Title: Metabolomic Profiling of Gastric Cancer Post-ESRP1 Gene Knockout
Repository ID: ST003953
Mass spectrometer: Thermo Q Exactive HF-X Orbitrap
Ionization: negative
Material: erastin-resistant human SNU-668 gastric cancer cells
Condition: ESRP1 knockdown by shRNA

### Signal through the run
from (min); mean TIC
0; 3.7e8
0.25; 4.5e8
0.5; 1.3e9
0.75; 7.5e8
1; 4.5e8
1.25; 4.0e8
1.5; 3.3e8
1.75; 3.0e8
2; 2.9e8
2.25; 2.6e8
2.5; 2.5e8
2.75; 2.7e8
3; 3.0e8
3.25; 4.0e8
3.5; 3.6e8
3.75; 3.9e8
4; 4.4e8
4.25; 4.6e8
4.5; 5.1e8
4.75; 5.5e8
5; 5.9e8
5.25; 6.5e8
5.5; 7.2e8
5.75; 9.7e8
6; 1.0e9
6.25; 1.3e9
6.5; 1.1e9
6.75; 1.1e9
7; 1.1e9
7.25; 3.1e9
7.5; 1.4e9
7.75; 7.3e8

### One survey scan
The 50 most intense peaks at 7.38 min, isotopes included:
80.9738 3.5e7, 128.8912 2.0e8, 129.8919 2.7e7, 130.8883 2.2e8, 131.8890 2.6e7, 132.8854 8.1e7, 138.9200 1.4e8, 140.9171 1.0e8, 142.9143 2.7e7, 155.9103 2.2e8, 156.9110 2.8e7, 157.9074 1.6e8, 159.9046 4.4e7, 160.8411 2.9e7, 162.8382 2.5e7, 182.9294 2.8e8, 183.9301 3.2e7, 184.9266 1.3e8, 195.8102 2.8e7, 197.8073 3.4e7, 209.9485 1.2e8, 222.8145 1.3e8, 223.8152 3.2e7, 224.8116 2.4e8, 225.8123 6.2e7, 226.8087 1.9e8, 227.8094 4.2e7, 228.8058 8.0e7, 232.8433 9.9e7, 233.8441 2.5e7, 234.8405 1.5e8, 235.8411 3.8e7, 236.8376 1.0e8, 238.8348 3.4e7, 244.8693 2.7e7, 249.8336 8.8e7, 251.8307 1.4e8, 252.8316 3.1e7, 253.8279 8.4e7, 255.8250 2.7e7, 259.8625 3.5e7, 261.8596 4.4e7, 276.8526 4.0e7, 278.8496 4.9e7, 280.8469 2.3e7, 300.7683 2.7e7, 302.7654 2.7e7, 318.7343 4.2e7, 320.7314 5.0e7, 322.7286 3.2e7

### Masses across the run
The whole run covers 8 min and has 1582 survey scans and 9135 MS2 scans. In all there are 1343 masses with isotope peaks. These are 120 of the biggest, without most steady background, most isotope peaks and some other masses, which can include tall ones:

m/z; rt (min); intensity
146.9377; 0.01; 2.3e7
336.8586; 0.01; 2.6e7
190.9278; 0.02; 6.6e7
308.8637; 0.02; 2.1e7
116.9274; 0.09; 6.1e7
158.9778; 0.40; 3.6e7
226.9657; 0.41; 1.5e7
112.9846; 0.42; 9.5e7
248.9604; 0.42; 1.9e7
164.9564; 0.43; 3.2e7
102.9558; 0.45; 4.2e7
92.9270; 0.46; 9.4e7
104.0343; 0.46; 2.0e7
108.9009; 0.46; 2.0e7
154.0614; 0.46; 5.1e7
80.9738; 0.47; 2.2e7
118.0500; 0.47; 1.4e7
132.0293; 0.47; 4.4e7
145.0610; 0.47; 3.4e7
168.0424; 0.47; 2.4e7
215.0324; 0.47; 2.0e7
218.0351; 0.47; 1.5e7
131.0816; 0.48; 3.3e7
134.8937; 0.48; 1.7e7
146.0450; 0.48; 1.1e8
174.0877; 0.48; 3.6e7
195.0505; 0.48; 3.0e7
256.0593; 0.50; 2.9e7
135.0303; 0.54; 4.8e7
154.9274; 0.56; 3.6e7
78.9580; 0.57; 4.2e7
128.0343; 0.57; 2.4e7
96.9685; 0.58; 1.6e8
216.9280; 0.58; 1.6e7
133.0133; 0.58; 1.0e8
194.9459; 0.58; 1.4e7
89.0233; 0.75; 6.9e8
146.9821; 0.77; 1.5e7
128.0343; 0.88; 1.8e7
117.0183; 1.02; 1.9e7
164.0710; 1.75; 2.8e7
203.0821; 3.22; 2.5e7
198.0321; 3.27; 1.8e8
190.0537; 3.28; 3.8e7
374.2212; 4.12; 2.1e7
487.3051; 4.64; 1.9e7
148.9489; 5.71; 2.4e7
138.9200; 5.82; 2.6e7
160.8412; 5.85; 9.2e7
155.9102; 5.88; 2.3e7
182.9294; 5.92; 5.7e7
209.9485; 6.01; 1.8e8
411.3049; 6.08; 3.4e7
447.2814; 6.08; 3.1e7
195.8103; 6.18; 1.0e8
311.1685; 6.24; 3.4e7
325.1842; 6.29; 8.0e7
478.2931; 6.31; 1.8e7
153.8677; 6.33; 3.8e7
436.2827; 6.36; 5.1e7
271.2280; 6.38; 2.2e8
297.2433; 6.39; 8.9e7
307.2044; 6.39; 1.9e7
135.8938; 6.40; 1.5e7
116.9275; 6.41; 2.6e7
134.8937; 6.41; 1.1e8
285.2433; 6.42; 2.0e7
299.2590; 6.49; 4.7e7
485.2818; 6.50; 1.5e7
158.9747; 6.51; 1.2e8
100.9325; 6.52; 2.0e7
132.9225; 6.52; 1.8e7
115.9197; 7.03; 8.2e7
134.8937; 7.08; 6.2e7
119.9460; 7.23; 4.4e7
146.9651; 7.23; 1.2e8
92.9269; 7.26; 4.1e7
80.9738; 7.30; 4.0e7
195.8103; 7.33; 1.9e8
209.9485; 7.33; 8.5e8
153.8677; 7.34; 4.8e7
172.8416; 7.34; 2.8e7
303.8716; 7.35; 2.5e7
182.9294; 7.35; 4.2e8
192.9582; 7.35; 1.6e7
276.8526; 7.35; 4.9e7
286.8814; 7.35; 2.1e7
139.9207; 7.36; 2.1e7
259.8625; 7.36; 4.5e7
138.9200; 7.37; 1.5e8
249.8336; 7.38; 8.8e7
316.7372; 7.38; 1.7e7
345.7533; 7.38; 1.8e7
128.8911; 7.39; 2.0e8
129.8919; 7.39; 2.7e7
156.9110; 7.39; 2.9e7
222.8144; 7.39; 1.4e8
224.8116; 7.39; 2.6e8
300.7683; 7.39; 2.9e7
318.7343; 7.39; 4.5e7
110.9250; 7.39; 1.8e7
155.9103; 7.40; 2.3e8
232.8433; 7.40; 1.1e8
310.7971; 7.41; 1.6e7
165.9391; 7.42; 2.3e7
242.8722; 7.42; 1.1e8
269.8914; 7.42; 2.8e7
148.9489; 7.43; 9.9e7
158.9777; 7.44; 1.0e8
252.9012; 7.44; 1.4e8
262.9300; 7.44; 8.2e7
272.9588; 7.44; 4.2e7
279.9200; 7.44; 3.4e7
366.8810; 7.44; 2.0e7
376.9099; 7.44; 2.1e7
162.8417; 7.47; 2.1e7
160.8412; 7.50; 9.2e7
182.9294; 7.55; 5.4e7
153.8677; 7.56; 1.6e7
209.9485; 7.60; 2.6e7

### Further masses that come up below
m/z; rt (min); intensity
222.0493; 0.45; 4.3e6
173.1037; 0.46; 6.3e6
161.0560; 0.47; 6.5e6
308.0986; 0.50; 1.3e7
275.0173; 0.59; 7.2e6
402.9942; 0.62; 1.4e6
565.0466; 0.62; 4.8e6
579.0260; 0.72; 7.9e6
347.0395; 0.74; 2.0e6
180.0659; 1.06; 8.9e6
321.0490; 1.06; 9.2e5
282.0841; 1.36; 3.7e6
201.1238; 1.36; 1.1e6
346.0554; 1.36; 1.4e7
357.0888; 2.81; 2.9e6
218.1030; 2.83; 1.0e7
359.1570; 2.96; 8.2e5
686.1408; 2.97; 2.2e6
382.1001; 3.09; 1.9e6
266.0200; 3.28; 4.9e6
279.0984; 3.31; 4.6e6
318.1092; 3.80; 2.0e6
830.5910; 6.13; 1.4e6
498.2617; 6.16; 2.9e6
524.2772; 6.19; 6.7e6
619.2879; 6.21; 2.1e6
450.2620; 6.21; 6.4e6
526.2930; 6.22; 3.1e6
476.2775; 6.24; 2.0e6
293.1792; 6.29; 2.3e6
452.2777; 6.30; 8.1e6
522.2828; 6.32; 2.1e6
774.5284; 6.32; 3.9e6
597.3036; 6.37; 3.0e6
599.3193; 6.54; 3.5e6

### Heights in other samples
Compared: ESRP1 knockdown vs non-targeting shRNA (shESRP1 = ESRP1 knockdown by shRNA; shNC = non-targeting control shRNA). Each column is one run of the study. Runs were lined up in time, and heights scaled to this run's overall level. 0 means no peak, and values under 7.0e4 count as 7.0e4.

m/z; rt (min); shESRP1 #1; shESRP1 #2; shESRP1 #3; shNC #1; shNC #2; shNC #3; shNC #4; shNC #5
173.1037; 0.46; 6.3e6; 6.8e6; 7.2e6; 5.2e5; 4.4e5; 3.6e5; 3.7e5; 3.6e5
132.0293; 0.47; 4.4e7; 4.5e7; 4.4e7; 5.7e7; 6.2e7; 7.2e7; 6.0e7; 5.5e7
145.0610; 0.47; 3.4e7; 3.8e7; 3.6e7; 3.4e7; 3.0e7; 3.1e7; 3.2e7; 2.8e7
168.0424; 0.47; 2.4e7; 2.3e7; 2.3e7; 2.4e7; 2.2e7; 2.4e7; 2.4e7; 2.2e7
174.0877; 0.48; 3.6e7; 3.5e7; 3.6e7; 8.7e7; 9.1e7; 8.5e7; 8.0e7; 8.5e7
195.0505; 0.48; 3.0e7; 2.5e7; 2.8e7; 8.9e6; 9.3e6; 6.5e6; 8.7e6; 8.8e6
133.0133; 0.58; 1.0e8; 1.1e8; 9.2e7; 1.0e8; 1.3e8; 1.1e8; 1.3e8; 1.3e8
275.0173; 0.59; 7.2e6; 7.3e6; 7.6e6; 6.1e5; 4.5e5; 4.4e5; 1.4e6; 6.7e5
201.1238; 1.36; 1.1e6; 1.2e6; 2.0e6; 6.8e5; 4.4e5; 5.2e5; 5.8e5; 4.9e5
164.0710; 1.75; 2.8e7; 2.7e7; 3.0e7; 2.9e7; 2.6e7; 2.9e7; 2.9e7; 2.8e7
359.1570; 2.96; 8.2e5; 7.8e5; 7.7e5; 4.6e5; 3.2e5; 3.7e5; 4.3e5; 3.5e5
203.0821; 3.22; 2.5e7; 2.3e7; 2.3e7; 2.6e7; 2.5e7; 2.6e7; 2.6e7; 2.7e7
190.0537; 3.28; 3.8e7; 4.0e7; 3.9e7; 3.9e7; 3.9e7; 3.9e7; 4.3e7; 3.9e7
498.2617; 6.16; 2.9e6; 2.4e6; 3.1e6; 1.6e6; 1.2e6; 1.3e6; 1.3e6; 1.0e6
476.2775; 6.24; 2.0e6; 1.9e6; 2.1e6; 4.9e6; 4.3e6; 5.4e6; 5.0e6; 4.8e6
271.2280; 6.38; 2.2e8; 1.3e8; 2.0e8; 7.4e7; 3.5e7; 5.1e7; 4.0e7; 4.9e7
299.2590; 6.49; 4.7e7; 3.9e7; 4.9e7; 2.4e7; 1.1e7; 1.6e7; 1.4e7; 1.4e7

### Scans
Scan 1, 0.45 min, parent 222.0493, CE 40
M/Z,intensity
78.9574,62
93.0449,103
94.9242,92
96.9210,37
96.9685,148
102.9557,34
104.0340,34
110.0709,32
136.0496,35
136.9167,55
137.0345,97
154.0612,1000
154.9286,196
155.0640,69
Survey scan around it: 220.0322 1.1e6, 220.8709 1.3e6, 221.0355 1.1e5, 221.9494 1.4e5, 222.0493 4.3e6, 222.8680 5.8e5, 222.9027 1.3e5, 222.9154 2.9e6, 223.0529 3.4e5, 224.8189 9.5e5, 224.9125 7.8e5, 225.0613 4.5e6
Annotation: Likely histidine, NC(Cc1c[nH]cn1)C(=O)O (C6H9N3O2, [M-H+HCOONa]-). This ion alone may not settle the call.
Assigned peaks: m/z 93.0449 C5H5N2-; m/z 137.0345 C6H5N2O2- from *C(Cc1c[nH]cn1)C(=O)O; m/z 154.0612 C6H8N3O2- (loss of CHNaO2)

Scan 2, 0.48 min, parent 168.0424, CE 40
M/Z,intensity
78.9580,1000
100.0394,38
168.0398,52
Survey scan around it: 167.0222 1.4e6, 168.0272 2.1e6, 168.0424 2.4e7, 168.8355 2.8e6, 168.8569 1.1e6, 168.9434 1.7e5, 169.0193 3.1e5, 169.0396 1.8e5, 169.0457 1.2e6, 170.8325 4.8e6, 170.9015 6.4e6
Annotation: [M-H]- of C4H12NO4P; best candidate, uncertain: Demanyl phosphate, CN(C)CCOP(=O)(O)O.
Structure candidates for C4H12NO4P [M-H]-, most likely first: Demanyl phosphate, CN(C)CCOP(=O)(O)O (67%); not listed (33%)
Assigned peaks: m/z 78.9580 O3P- (loss of C4H11NO)

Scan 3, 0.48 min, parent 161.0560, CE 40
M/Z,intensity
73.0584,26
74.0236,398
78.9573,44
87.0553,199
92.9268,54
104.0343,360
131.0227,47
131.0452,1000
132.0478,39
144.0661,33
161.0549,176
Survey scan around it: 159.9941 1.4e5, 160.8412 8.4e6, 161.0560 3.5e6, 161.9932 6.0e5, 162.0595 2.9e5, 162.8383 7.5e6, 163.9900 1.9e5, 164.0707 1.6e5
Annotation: Tentatively Glycyl-serine, NCC(=O)NC(CO)C(=O)O or a related isomer (C5H10N2O4, [M-H]-). The spectrum may be mixed.
Assigned peaks: m/z 74.0236 C2H4NO2- (loss of C3H5NO2); m/z 87.0553 C3H7N2O- (loss of C2H2O3); m/z 104.0343 C3H6NO3- (loss of C2H3NO); m/z 131.0452 C4H7N2O3- (loss of CH2O); m/z 161.0549 precursor

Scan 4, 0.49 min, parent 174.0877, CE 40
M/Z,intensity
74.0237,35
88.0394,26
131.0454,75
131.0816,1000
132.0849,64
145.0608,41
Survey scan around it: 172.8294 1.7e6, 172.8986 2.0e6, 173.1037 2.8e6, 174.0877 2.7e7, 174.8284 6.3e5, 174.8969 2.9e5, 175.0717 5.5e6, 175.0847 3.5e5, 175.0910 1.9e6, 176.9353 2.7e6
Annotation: Likely Citrulline, NC(=O)NCCCC(N)C(=O)O (C6H13N3O3, [M-H]-).
Structure candidates for C6H13N3O3 [M-H]-, most likely first: Citrulline, NC(=O)NCCCC(N)C(=O)O (74%); not listed (26%)
Assigned peaks: m/z 131.0454 C4H7N2O3- (loss of C2H5N); m/z 131.0816 C5H11N2O2- (loss of HNCO); m/z 145.0608 C5H9N2O3- (loss of CH3N)

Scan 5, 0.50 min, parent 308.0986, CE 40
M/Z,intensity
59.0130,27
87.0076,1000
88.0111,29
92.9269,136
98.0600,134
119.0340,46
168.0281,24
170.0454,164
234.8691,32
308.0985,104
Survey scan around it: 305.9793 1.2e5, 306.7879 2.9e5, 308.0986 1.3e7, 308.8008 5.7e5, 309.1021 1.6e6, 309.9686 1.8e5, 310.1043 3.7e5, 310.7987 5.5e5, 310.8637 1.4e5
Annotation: N-acetylneuraminate, C11H19NO9, [M-H]-, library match (level 2). SMILES CC(=O)NC1C(O)CC(O)(C(=O)O)OC1C(O)C(O)CO The spectrum does not separate it from Aceneuramic acid (CC(=O)NC(C(O)CC(=O)C(=O)O)C(O)C(O)C(O)CO).
Assigned peaks: m/z 59.0130 C2H3O2-; m/z 87.0076 C3H3O3-; m/z 98.0600 C5H8NO-; m/z 119.0340 C4H7O4-; m/z 170.0454 C7H8NO4-; m/z 308.0985 precursor

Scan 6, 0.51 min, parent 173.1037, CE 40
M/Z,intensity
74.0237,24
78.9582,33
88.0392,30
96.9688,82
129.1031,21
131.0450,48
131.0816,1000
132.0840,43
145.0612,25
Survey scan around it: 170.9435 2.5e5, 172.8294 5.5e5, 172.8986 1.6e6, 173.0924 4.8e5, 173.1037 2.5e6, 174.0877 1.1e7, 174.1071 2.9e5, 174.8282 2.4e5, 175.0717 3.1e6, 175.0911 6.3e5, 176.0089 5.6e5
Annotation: Ion C6H13N4O2-, likely [M-H]- of C6H14N4O2; structure open. Likely class: Carboxylic acids and derivatives.
Structure candidates for C6H14N4O2 [M-H]-, most likely first: Arginine, NC(N)=NCCCC(N)C(=O)O (43%); 3-amino-5-(diaminomethylideneamino)pentanoic acid, N=C(N)NCCC(N)CC(=O)O (4%); 2-amino-4-[carbamimidoyl(methyl)amino]butanoic acid, CN(CCC(N)C(=O)O)C(=N)N (3%); not listed (50%)
Assigned peaks: m/z 131.0816 C5H11N2O2- (loss of CH2N2)

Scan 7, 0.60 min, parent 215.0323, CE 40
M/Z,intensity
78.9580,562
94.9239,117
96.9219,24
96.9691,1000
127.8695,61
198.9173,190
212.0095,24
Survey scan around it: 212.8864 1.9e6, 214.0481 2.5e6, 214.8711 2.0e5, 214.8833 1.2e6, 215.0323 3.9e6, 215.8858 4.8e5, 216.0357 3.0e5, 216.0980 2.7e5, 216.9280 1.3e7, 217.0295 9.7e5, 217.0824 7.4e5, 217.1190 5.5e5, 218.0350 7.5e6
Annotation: [M-H]- of C5H13O7P; best candidate, uncertain: 2-C-Methylerythritol 4-phosphate, CC(O)(CO)C(O)COP(=O)(O)O.
Structure candidates for C5H13O7P [M-H]-, most likely first: 2-C-Methylerythritol 4-phosphate, CC(O)(CO)C(O)COP(=O)(O)O (56%); [(3S,4R)-3,4,5-trihydroxypentyl] dihydrogen phosphate, O=P(O)(O)OCCC(O)C(O)CO (in silico) (3%); not listed (41%)
Assigned peaks: m/z 78.9580 O3P-; m/z 96.9691 H2O4P-

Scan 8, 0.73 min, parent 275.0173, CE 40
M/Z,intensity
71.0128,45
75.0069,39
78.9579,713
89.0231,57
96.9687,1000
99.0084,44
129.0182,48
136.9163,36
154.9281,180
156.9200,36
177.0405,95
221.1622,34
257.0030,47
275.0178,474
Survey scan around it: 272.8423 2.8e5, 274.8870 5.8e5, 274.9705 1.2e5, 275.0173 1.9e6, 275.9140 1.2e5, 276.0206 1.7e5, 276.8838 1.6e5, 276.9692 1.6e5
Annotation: Level 2: 6-phosphogluconic acid | C6H13O10P | [M-H]- | O=C(O)C(O)C(O)C(O)C(O)COP(=O)(O)O Stereochemistry is not determined.
Assigned peaks: m/z 71.0128 C3H3O2-; m/z 78.9579 O3P- metaphosphate; m/z 96.9687 H2O4P- dihydrogen phosphate; m/z 99.0084 C4H3O3-; m/z 129.0182 C5H5O4-; m/z 275.0178 precursor

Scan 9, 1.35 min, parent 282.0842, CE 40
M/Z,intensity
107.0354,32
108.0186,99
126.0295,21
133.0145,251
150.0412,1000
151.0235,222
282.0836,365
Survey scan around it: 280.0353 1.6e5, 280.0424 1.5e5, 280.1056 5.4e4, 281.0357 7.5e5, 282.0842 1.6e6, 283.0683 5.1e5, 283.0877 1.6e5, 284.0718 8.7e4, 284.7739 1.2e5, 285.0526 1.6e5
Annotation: C10H13N5O5, seen as [M-H]-. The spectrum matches Guanosine, N=c1nc(O)c2ncn(C3OC(CO)C(O)C3O)c2[nH]1 (MSI level 2).
Assigned peaks: m/z 107.0354 C4H3N4-; m/z 126.0295 C4H4N3O2-; m/z 150.0412 C5H4N5O- from *n1cnc2c(O)nc(=N)[nH]c21; m/z 282.0836 precursor

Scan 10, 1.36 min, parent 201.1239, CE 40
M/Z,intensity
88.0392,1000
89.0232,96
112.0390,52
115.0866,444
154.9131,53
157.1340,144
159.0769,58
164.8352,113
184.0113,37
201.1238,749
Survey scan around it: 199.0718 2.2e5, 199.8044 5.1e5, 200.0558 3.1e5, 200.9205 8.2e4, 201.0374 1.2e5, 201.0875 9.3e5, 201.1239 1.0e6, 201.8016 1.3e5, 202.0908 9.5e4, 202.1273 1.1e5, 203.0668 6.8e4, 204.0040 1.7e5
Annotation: Ion C9H17N2O3-, likely [M-H]- of C9H18N2O3; structure open.
Structure candidates for C9H18N2O3 [M-H]-, most likely first: 2-[2-(propan-2-ylamino)propanoylamino]propanoic acid, CC(C)NC(C)C(=O)NC(C)C(=O)O (17%); Leu-ala, CC(C)CC(N)C(=O)NC(C)C(=O)O (15%); H-ile-ala-oh, CCC(C)C(N)C(=O)NC(C)C(=O)O (6%); 2-[2-(propylamino)propanoylamino]propanoic acid, CCCNC(C)C(=O)NC(C)C(=O)O (5%); not listed (57%)
Assigned peaks: m/z 88.0392 C3H6NO2-; m/z 89.0232 C3H5O3-; m/z 112.0390 C5H6NO2- (loss of C4H11NO); m/z 115.0866 C5H11N2O- (loss of C4H6O2); m/z 157.1340 C8H17N2O- (loss of CO2); m/z 159.0769 C6H11N2O3- (loss of C3H6); m/z 201.1238 precursor

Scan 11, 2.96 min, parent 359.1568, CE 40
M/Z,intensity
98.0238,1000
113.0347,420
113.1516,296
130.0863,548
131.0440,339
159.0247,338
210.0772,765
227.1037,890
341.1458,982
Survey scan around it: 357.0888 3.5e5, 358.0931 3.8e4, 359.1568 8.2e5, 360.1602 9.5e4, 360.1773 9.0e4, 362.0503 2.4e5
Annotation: Ion C14H23N4O7-, likely [M-H]- of C14H24N4O7; structure open.

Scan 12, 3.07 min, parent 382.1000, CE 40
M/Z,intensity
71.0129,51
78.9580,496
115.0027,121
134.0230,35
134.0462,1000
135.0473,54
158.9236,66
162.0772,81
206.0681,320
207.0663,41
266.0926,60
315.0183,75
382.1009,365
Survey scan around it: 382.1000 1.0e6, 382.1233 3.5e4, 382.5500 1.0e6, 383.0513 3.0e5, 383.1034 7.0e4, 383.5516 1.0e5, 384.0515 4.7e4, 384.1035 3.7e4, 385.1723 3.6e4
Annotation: [M-H]- of C14H17N5O8; best candidate, uncertain: S-N6-succinyladenosine, O=C(O)CC(Nc1ncnc2c1ncn2C1OC(CO)C(O)C1O)C(=O)O. The spectrum may be mixed.
Structure candidates for C14H17N5O8 [M-H]-, most likely first: S-N6-succinyladenosine, O=C(O)CC(Nc1ncnc2c1ncn2C1OC(CO)C(O)C1O)C(=O)O (68%); not listed (32%)
Assigned peaks: m/z 71.0129 C3H3O2-; m/z 115.0027 C4H3O4-; m/z 134.0462 C5H4N5-; m/z 162.0772 C7H8N5-; m/z 206.0681 C10H10N2O3-•; m/z 207.0663 C12H7N4-; m/z 382.1009 precursor

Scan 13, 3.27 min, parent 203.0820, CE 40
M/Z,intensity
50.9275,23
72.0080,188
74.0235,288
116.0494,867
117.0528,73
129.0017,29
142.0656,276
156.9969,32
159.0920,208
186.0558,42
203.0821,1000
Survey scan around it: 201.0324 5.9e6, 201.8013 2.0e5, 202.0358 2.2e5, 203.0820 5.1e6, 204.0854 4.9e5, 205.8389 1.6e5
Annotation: [M-H]-, C11H12N2O2, NC(Cc1c[nH]c2ccccc12)C(=O)O, Tryptophan [level 2] Stereochemistry is not determined.
Assigned peaks: m/z 72.0080 C2H2NO2-; m/z 74.0235 C2H4NO2- glycinate; m/z 116.0494 C8H6N- from *c1c[nH]c2ccccc12; m/z 142.0656 C10H8N- (loss of CH3NO2); m/z 159.0920 C10H11N2- (loss of CO2); m/z 186.0558 C11H8NO2- (loss of NH3); m/z 203.0821 precursor

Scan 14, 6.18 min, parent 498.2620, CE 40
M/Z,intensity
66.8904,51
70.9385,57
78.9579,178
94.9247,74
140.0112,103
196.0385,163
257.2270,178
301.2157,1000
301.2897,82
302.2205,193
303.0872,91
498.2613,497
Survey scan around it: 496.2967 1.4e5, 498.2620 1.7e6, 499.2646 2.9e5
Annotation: Level 3: LPE 20:5 | C25H42NO7P | [M-H]-. The chain is known only by its carbons and double bonds.
Assigned peaks: m/z 78.9579 O3P-; m/z 140.0112 C2H7NO4P-; m/z 301.2157 C20H29O2-; m/z 498.2613 precursor

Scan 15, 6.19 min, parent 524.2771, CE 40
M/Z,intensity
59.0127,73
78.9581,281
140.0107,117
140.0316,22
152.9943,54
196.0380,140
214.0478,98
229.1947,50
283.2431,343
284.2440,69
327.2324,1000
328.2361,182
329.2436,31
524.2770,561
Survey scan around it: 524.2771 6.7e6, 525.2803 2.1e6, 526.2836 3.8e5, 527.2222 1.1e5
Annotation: [M-H]- of LPE 22:6, C27H44NO7P (rule-based lipid annotation). The chain is known only by its carbons and double bonds.
Assigned peaks: m/z 59.0127 C2H3O2-; m/z 78.9581 O3P-; m/z 140.0107 C2H7NO4P-; m/z 152.9943 C3H6O5P-; m/z 214.0478 C5H13NO6P-; m/z 229.1947 C17H25-; m/z 524.2770 precursor

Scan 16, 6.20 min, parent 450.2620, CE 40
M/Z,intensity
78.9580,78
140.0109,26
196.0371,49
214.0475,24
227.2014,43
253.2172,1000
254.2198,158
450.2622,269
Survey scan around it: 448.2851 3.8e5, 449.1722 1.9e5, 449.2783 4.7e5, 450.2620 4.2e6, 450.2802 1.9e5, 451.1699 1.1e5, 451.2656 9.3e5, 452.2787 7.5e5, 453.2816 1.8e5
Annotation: Fragments are those of a lysophosphatidylethanolamine. Mass fits LPE 16:1, C21H42NO7P, as [M-H]-.
Assigned peaks: m/z 78.9580 O3P-; m/z 196.0371 C5H11NO5P-; m/z 450.2622 precursor

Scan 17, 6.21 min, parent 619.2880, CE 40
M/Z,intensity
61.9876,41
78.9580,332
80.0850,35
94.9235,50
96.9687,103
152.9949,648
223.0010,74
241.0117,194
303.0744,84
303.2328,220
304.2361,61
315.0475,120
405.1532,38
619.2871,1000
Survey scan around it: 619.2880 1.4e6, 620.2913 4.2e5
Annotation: lysophosphatidylinositol; LPI 20:4; C29H49O12P; [M-H]-. The chain is known only by its carbons and double bonds.
Assigned peaks: m/z 78.9580 O3P-; m/z 96.9687 H2O4P-; m/z 152.9949 C3H6O5P-; m/z 315.0475 C9H16O10P-; m/z 619.2871 precursor

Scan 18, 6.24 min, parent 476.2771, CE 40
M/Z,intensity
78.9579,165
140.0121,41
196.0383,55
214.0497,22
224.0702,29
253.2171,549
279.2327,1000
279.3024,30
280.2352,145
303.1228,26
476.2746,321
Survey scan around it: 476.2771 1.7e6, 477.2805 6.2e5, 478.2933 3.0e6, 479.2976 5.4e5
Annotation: Lipid: LPE 18:2 (C23H44NO7P, [M-H]-). Double-bond position and branching are not determined.
Assigned peaks: m/z 78.9579 O3P-; m/z 476.2746 precursor

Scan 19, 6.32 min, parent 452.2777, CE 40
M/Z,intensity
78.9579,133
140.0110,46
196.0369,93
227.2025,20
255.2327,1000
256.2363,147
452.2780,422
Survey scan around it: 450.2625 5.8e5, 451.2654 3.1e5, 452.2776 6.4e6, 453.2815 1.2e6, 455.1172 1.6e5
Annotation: Lipid: LPE 16:0 (C21H44NO7P, [M-H]-).
Assigned peaks: m/z 78.9579 O3P-; m/z 140.0110 C2H7NO4P-; m/z 196.0369 C5H11NO5P-; m/z 452.2780 precursor

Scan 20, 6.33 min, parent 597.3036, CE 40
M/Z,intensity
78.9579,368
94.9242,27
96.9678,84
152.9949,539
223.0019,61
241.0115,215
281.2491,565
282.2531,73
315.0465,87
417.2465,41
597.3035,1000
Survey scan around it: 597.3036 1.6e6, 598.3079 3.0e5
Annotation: [M-H]- of LPI 18:1, C27H51O12P; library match, given at the level the spectrum supports. Double-bond position and branching are not determined.
Assigned peaks: m/z 78.9579 O3P-; m/z 152.9949 C3H6O5P-; m/z 315.0465 C9H16O10P-; m/z 417.2465 C21H37O8-; m/z 597.3035 precursor

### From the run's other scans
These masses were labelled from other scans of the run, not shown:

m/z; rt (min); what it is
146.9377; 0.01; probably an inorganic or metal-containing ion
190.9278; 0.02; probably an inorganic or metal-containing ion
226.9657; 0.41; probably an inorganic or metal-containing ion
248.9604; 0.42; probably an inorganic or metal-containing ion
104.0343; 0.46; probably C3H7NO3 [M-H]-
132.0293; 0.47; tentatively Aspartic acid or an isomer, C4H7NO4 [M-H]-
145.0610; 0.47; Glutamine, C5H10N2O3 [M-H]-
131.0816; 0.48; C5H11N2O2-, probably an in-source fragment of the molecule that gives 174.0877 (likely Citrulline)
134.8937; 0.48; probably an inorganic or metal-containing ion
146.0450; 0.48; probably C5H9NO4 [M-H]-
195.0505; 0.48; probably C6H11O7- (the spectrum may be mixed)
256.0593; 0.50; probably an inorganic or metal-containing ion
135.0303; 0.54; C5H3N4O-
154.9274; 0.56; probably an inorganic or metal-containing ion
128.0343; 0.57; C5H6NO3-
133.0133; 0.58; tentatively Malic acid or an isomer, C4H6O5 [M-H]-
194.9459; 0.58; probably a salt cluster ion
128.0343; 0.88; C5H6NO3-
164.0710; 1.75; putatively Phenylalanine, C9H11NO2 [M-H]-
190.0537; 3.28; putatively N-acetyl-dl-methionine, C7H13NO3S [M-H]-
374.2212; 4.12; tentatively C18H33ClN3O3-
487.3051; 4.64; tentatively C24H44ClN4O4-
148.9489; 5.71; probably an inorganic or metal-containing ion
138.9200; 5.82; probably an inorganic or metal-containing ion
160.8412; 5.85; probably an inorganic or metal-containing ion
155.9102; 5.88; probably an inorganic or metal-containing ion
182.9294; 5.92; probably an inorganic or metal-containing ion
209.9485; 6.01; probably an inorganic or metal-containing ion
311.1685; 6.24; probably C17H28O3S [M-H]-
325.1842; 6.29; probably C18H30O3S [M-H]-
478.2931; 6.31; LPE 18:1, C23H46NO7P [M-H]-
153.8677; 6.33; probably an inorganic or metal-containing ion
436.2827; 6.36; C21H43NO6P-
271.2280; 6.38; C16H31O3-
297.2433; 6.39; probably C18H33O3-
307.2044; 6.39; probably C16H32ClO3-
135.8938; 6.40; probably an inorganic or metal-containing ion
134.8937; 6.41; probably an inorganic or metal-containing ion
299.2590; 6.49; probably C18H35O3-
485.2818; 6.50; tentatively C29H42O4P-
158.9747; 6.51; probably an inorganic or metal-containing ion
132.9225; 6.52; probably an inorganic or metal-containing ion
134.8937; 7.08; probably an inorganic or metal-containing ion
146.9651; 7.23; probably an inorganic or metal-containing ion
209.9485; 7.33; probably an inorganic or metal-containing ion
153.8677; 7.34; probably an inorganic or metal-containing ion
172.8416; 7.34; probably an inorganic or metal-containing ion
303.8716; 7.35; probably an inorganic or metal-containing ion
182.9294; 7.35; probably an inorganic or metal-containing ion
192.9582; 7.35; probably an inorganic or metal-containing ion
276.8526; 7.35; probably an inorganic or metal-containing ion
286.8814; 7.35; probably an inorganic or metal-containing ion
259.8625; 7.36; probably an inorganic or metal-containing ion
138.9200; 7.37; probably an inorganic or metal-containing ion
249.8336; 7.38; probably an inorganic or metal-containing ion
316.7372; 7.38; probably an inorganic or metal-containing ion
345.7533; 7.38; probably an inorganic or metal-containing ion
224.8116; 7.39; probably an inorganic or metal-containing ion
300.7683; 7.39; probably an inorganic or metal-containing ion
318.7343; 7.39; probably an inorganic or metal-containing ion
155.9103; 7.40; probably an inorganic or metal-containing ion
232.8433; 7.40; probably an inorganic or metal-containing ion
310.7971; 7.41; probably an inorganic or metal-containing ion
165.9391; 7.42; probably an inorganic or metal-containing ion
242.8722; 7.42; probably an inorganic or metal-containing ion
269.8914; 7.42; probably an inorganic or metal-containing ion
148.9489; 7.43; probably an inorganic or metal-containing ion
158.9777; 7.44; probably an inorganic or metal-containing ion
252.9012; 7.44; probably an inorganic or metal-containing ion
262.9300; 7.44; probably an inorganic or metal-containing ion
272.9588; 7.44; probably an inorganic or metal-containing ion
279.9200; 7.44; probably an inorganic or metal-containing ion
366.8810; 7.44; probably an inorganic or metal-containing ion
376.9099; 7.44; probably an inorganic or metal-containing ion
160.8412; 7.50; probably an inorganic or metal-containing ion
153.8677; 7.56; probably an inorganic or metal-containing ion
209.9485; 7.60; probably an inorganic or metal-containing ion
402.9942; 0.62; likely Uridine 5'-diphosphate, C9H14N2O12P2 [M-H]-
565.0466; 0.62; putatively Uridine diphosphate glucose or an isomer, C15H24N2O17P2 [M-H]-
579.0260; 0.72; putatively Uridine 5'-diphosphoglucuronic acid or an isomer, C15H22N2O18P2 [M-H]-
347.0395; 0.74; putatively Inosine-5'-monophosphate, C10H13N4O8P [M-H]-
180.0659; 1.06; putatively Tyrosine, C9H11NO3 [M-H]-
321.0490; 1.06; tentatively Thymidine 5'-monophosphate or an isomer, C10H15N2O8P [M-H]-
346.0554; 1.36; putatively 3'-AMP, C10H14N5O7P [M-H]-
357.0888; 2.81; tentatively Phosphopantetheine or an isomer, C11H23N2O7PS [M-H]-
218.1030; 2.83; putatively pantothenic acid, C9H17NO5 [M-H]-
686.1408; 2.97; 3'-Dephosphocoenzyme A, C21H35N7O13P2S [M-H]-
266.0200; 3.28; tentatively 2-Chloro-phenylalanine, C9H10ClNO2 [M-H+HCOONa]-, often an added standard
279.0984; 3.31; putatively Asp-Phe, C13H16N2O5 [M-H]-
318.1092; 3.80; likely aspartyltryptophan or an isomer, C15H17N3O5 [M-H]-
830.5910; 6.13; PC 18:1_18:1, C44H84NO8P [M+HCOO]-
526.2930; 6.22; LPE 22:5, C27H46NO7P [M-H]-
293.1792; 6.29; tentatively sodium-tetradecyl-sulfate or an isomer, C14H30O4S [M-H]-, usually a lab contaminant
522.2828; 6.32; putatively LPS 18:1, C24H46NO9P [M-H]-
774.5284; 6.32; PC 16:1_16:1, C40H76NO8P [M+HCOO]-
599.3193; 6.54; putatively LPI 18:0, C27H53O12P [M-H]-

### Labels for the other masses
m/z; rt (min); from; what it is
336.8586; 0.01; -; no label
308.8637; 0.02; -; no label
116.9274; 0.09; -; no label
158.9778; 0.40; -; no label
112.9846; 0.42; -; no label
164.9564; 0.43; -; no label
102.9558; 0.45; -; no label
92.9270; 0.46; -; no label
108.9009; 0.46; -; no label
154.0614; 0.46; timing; probably [M-H]- of the molecule that gives 222.0493 (likely histidine)
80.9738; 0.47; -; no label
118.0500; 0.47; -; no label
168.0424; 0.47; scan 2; tentatively Demanyl phosphate, C4H12NO4P [M-H]-
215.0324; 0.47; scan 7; tentatively 2-C-Methylerythritol 4-phosphate, C5H13O7P [M-H]-
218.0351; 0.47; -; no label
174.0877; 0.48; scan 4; likely Citrulline, C6H13N3O3 [M-H]-
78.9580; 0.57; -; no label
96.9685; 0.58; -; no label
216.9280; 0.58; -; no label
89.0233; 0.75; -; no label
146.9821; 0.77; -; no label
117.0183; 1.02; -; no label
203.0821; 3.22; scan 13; putatively Tryptophan, C11H12N2O2 [M-H]-
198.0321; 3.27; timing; probably [M-H]- of the molecule that gives 266.0200 (tentatively 2-Chloro-phenylalanine), often an added standard
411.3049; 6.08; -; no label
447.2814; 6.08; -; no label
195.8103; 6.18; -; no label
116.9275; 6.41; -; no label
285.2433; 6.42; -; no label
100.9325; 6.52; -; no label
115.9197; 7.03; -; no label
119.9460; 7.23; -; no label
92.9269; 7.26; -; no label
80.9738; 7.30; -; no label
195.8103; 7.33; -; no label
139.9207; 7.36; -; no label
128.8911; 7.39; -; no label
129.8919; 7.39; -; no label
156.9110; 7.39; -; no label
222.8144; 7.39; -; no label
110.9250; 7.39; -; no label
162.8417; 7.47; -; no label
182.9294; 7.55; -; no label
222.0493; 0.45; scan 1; likely histidine, C6H9N3O2 [M-H+HCOONa]-
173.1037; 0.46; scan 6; probably C6H14N4O2 [M-H]-
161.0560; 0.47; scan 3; tentatively Glycyl-serine or an isomer, C5H10N2O4 [M-H]- (the spectrum may be mixed)
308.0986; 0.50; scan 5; putatively N-acetylneuraminate or an isomer, C11H19NO9 [M-H]-
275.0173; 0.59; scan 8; putatively 6-phosphogluconic acid, C6H13O10P [M-H]-
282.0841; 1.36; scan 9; putatively Guanosine, C10H13N5O5 [M-H]-
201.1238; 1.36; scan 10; probably C9H18N2O3 [M-H]-
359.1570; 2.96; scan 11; probably C14H24N4O7 [M-H]-
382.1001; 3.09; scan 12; tentatively S-N6-succinyladenosine, C14H17N5O8 [M-H]- (the spectrum may be mixed)
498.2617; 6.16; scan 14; LPE 20:5, C25H42NO7P [M-H]-
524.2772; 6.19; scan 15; LPE 22:6, C27H44NO7P [M-H]-
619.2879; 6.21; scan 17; LPI 20:4, C29H49O12P [M-H]-
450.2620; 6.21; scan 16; LPE 16:1, C21H42NO7P [M-H]-
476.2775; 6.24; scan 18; LPE 18:2, C23H44NO7P [M-H]-
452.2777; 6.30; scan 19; LPE 16:0, C21H44NO7P [M-H]-
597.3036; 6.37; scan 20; putatively LPI 18:1, C27H51O12P [M-H]-

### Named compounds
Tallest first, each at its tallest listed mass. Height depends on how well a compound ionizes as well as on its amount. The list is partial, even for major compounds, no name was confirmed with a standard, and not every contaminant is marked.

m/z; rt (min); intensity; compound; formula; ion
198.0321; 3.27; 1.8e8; tentatively 2-Chloro-phenylalanine, often an added standard; C9H10ClNO2; probably [M-H]-
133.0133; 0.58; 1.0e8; tentatively Malic acid or an isomer; C4H6O5; [M-H]-
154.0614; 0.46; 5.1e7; likely histidine; C6H9N3O2; probably [M-H]-
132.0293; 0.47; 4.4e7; tentatively Aspartic acid or an isomer; C4H7NO4; [M-H]-
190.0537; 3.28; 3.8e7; putatively N-acetyl-dl-methionine; C7H13NO3S; [M-H]-
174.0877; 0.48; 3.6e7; likely Citrulline; C6H13N3O3; [M-H]-
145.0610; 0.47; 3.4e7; Glutamine; C5H10N2O3; [M-H]-
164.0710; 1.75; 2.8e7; putatively Phenylalanine; C9H11NO2; [M-H]-
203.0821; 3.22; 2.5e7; putatively Tryptophan; C11H12N2O2; [M-H]-
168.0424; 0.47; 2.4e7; tentatively Demanyl phosphate; C4H12NO4P; [M-H]-
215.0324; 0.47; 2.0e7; tentatively 2-C-Methylerythritol 4-phosphate; C5H13O7P; [M-H]-
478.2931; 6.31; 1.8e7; LPE 18:1; C23H46NO7P; [M-H]-
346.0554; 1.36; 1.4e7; putatively 3'-AMP; C10H14N5O7P; [M-H]-
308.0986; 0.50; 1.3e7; putatively N-acetylneuraminate or an isomer; C11H19NO9; [M-H]-
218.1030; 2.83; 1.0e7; putatively pantothenic acid; C9H17NO5; [M-H]-
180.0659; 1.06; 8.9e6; putatively Tyrosine; C9H11NO3; [M-H]-
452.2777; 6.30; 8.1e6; LPE 16:0; C21H44NO7P; [M-H]-
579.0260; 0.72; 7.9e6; putatively Uridine 5'-diphosphoglucuronic acid or an isomer; C15H22N2O18P2; [M-H]-
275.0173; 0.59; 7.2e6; putatively 6-phosphogluconic acid; C6H13O10P; [M-H]-
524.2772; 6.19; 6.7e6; LPE 22:6; C27H44NO7P; [M-H]-
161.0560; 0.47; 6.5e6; tentatively Glycyl-serine or an isomer (the spectrum may be mixed); C5H10N2O4; [M-H]-
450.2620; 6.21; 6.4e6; LPE 16:1; C21H42NO7P; [M-H]-
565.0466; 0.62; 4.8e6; putatively Uridine diphosphate glucose or an isomer; C15H24N2O17P2; [M-H]-
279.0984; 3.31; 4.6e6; putatively Asp-Phe; C13H16N2O5; [M-H]-
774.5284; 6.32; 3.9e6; PC 16:1_16:1; C40H76NO8P; [M+HCOO]-
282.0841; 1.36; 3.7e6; putatively Guanosine; C10H13N5O5; [M-H]-
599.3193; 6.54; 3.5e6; putatively LPI 18:0; C27H53O12P; [M-H]-
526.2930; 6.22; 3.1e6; LPE 22:5; C27H46NO7P; [M-H]-
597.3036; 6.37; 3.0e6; putatively LPI 18:1; C27H51O12P; [M-H]-
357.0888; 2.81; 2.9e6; tentatively Phosphopantetheine or an isomer; C11H23N2O7PS; [M-H]-
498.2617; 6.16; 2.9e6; LPE 20:5; C25H42NO7P; [M-H]-
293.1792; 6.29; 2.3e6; tentatively sodium-tetradecyl-sulfate or an isomer, usually a lab contaminant; C14H30O4S; [M-H]-
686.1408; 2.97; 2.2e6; 3'-Dephosphocoenzyme A; C21H35N7O13P2S; [M-H]-
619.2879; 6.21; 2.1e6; LPI 20:4; C29H49O12P; [M-H]-
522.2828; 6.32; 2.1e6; putatively LPS 18:1; C24H46NO9P; [M-H]-
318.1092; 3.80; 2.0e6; likely aspartyltryptophan or an isomer; C15H17N3O5; [M-H]-
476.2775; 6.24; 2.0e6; LPE 18:2; C23H44NO7P; [M-H]-
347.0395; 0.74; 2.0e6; putatively Inosine-5'-monophosphate; C10H13N4O8P; [M-H]-
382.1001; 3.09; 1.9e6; tentatively S-N6-succinyladenosine (the spectrum may be mixed); C14H17N5O8; [M-H]-
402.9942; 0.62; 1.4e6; likely Uridine 5'-diphosphate; C9H14N2O12P2; [M-H]-
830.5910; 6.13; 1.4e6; PC 18:1_18:1; C44H84NO8P; [M+HCOO]-
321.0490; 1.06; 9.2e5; tentatively Thymidine 5'-monophosphate or an isomer; C10H15N2O8P; [M-H]-

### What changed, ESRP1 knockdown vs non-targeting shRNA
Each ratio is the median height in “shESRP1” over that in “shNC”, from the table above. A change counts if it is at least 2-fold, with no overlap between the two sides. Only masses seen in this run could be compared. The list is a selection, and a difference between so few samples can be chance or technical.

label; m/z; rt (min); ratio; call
probably C6H14N4O2 [M-H]-; 173.1037; 0.46; 18; higher in shESRP1
putatively 6-phosphogluconic acid, C6H13O10P [M-H]-; 275.0173; 0.59; 12; higher in shESRP1
C16H31O3-; 271.2280; 6.38; 4.1; higher in shESRP1
probably C18H35O3-; 299.2590; 6.49; 3.4; higher in shESRP1
probably C6H11O7- (the spectrum may be mixed); 195.0505; 0.48; 3.2; higher in shESRP1
probably C9H18N2O3 [M-H]-; 201.1238; 1.36; 2.3; higher in shESRP1
LPE 20:5, C25H42NO7P [M-H]-; 498.2617; 6.16; 2.2; higher in shESRP1
probably C14H24N4O7 [M-H]-; 359.1570; 2.96; 2.1; higher in shESRP1
Glutamine, C5H10N2O3 [M-H]-; 145.0610; 0.47; 1.2; no clear change
putatively N-acetyl-dl-methionine, C7H13NO3S [M-H]-; 190.0537; 3.28; 1; no clear change
putatively Phenylalanine, C9H11NO2 [M-H]-; 164.0710; 1.75; 0.97; no clear change
tentatively Demanyl phosphate, C4H12NO4P [M-H]-; 168.0424; 0.47; 0.96; no clear change
putatively Tryptophan, C11H12N2O2 [M-H]-; 203.0821; 3.22; 0.88; no clear change
tentatively Malic acid or an isomer, C4H6O5 [M-H]-; 133.0133; 0.58; 0.77; no clear change
tentatively Aspartic acid or an isomer, C4H7NO4 [M-H]-; 132.0293; 0.47; 0.73; no clear change
likely Citrulline, C6H13N3O3 [M-H]-; 174.0877; 0.48; 0.42; lower in shESRP1
LPE 18:2, C23H44NO7P [M-H]-; 476.2775; 6.24; 0.41; lower in shESRP1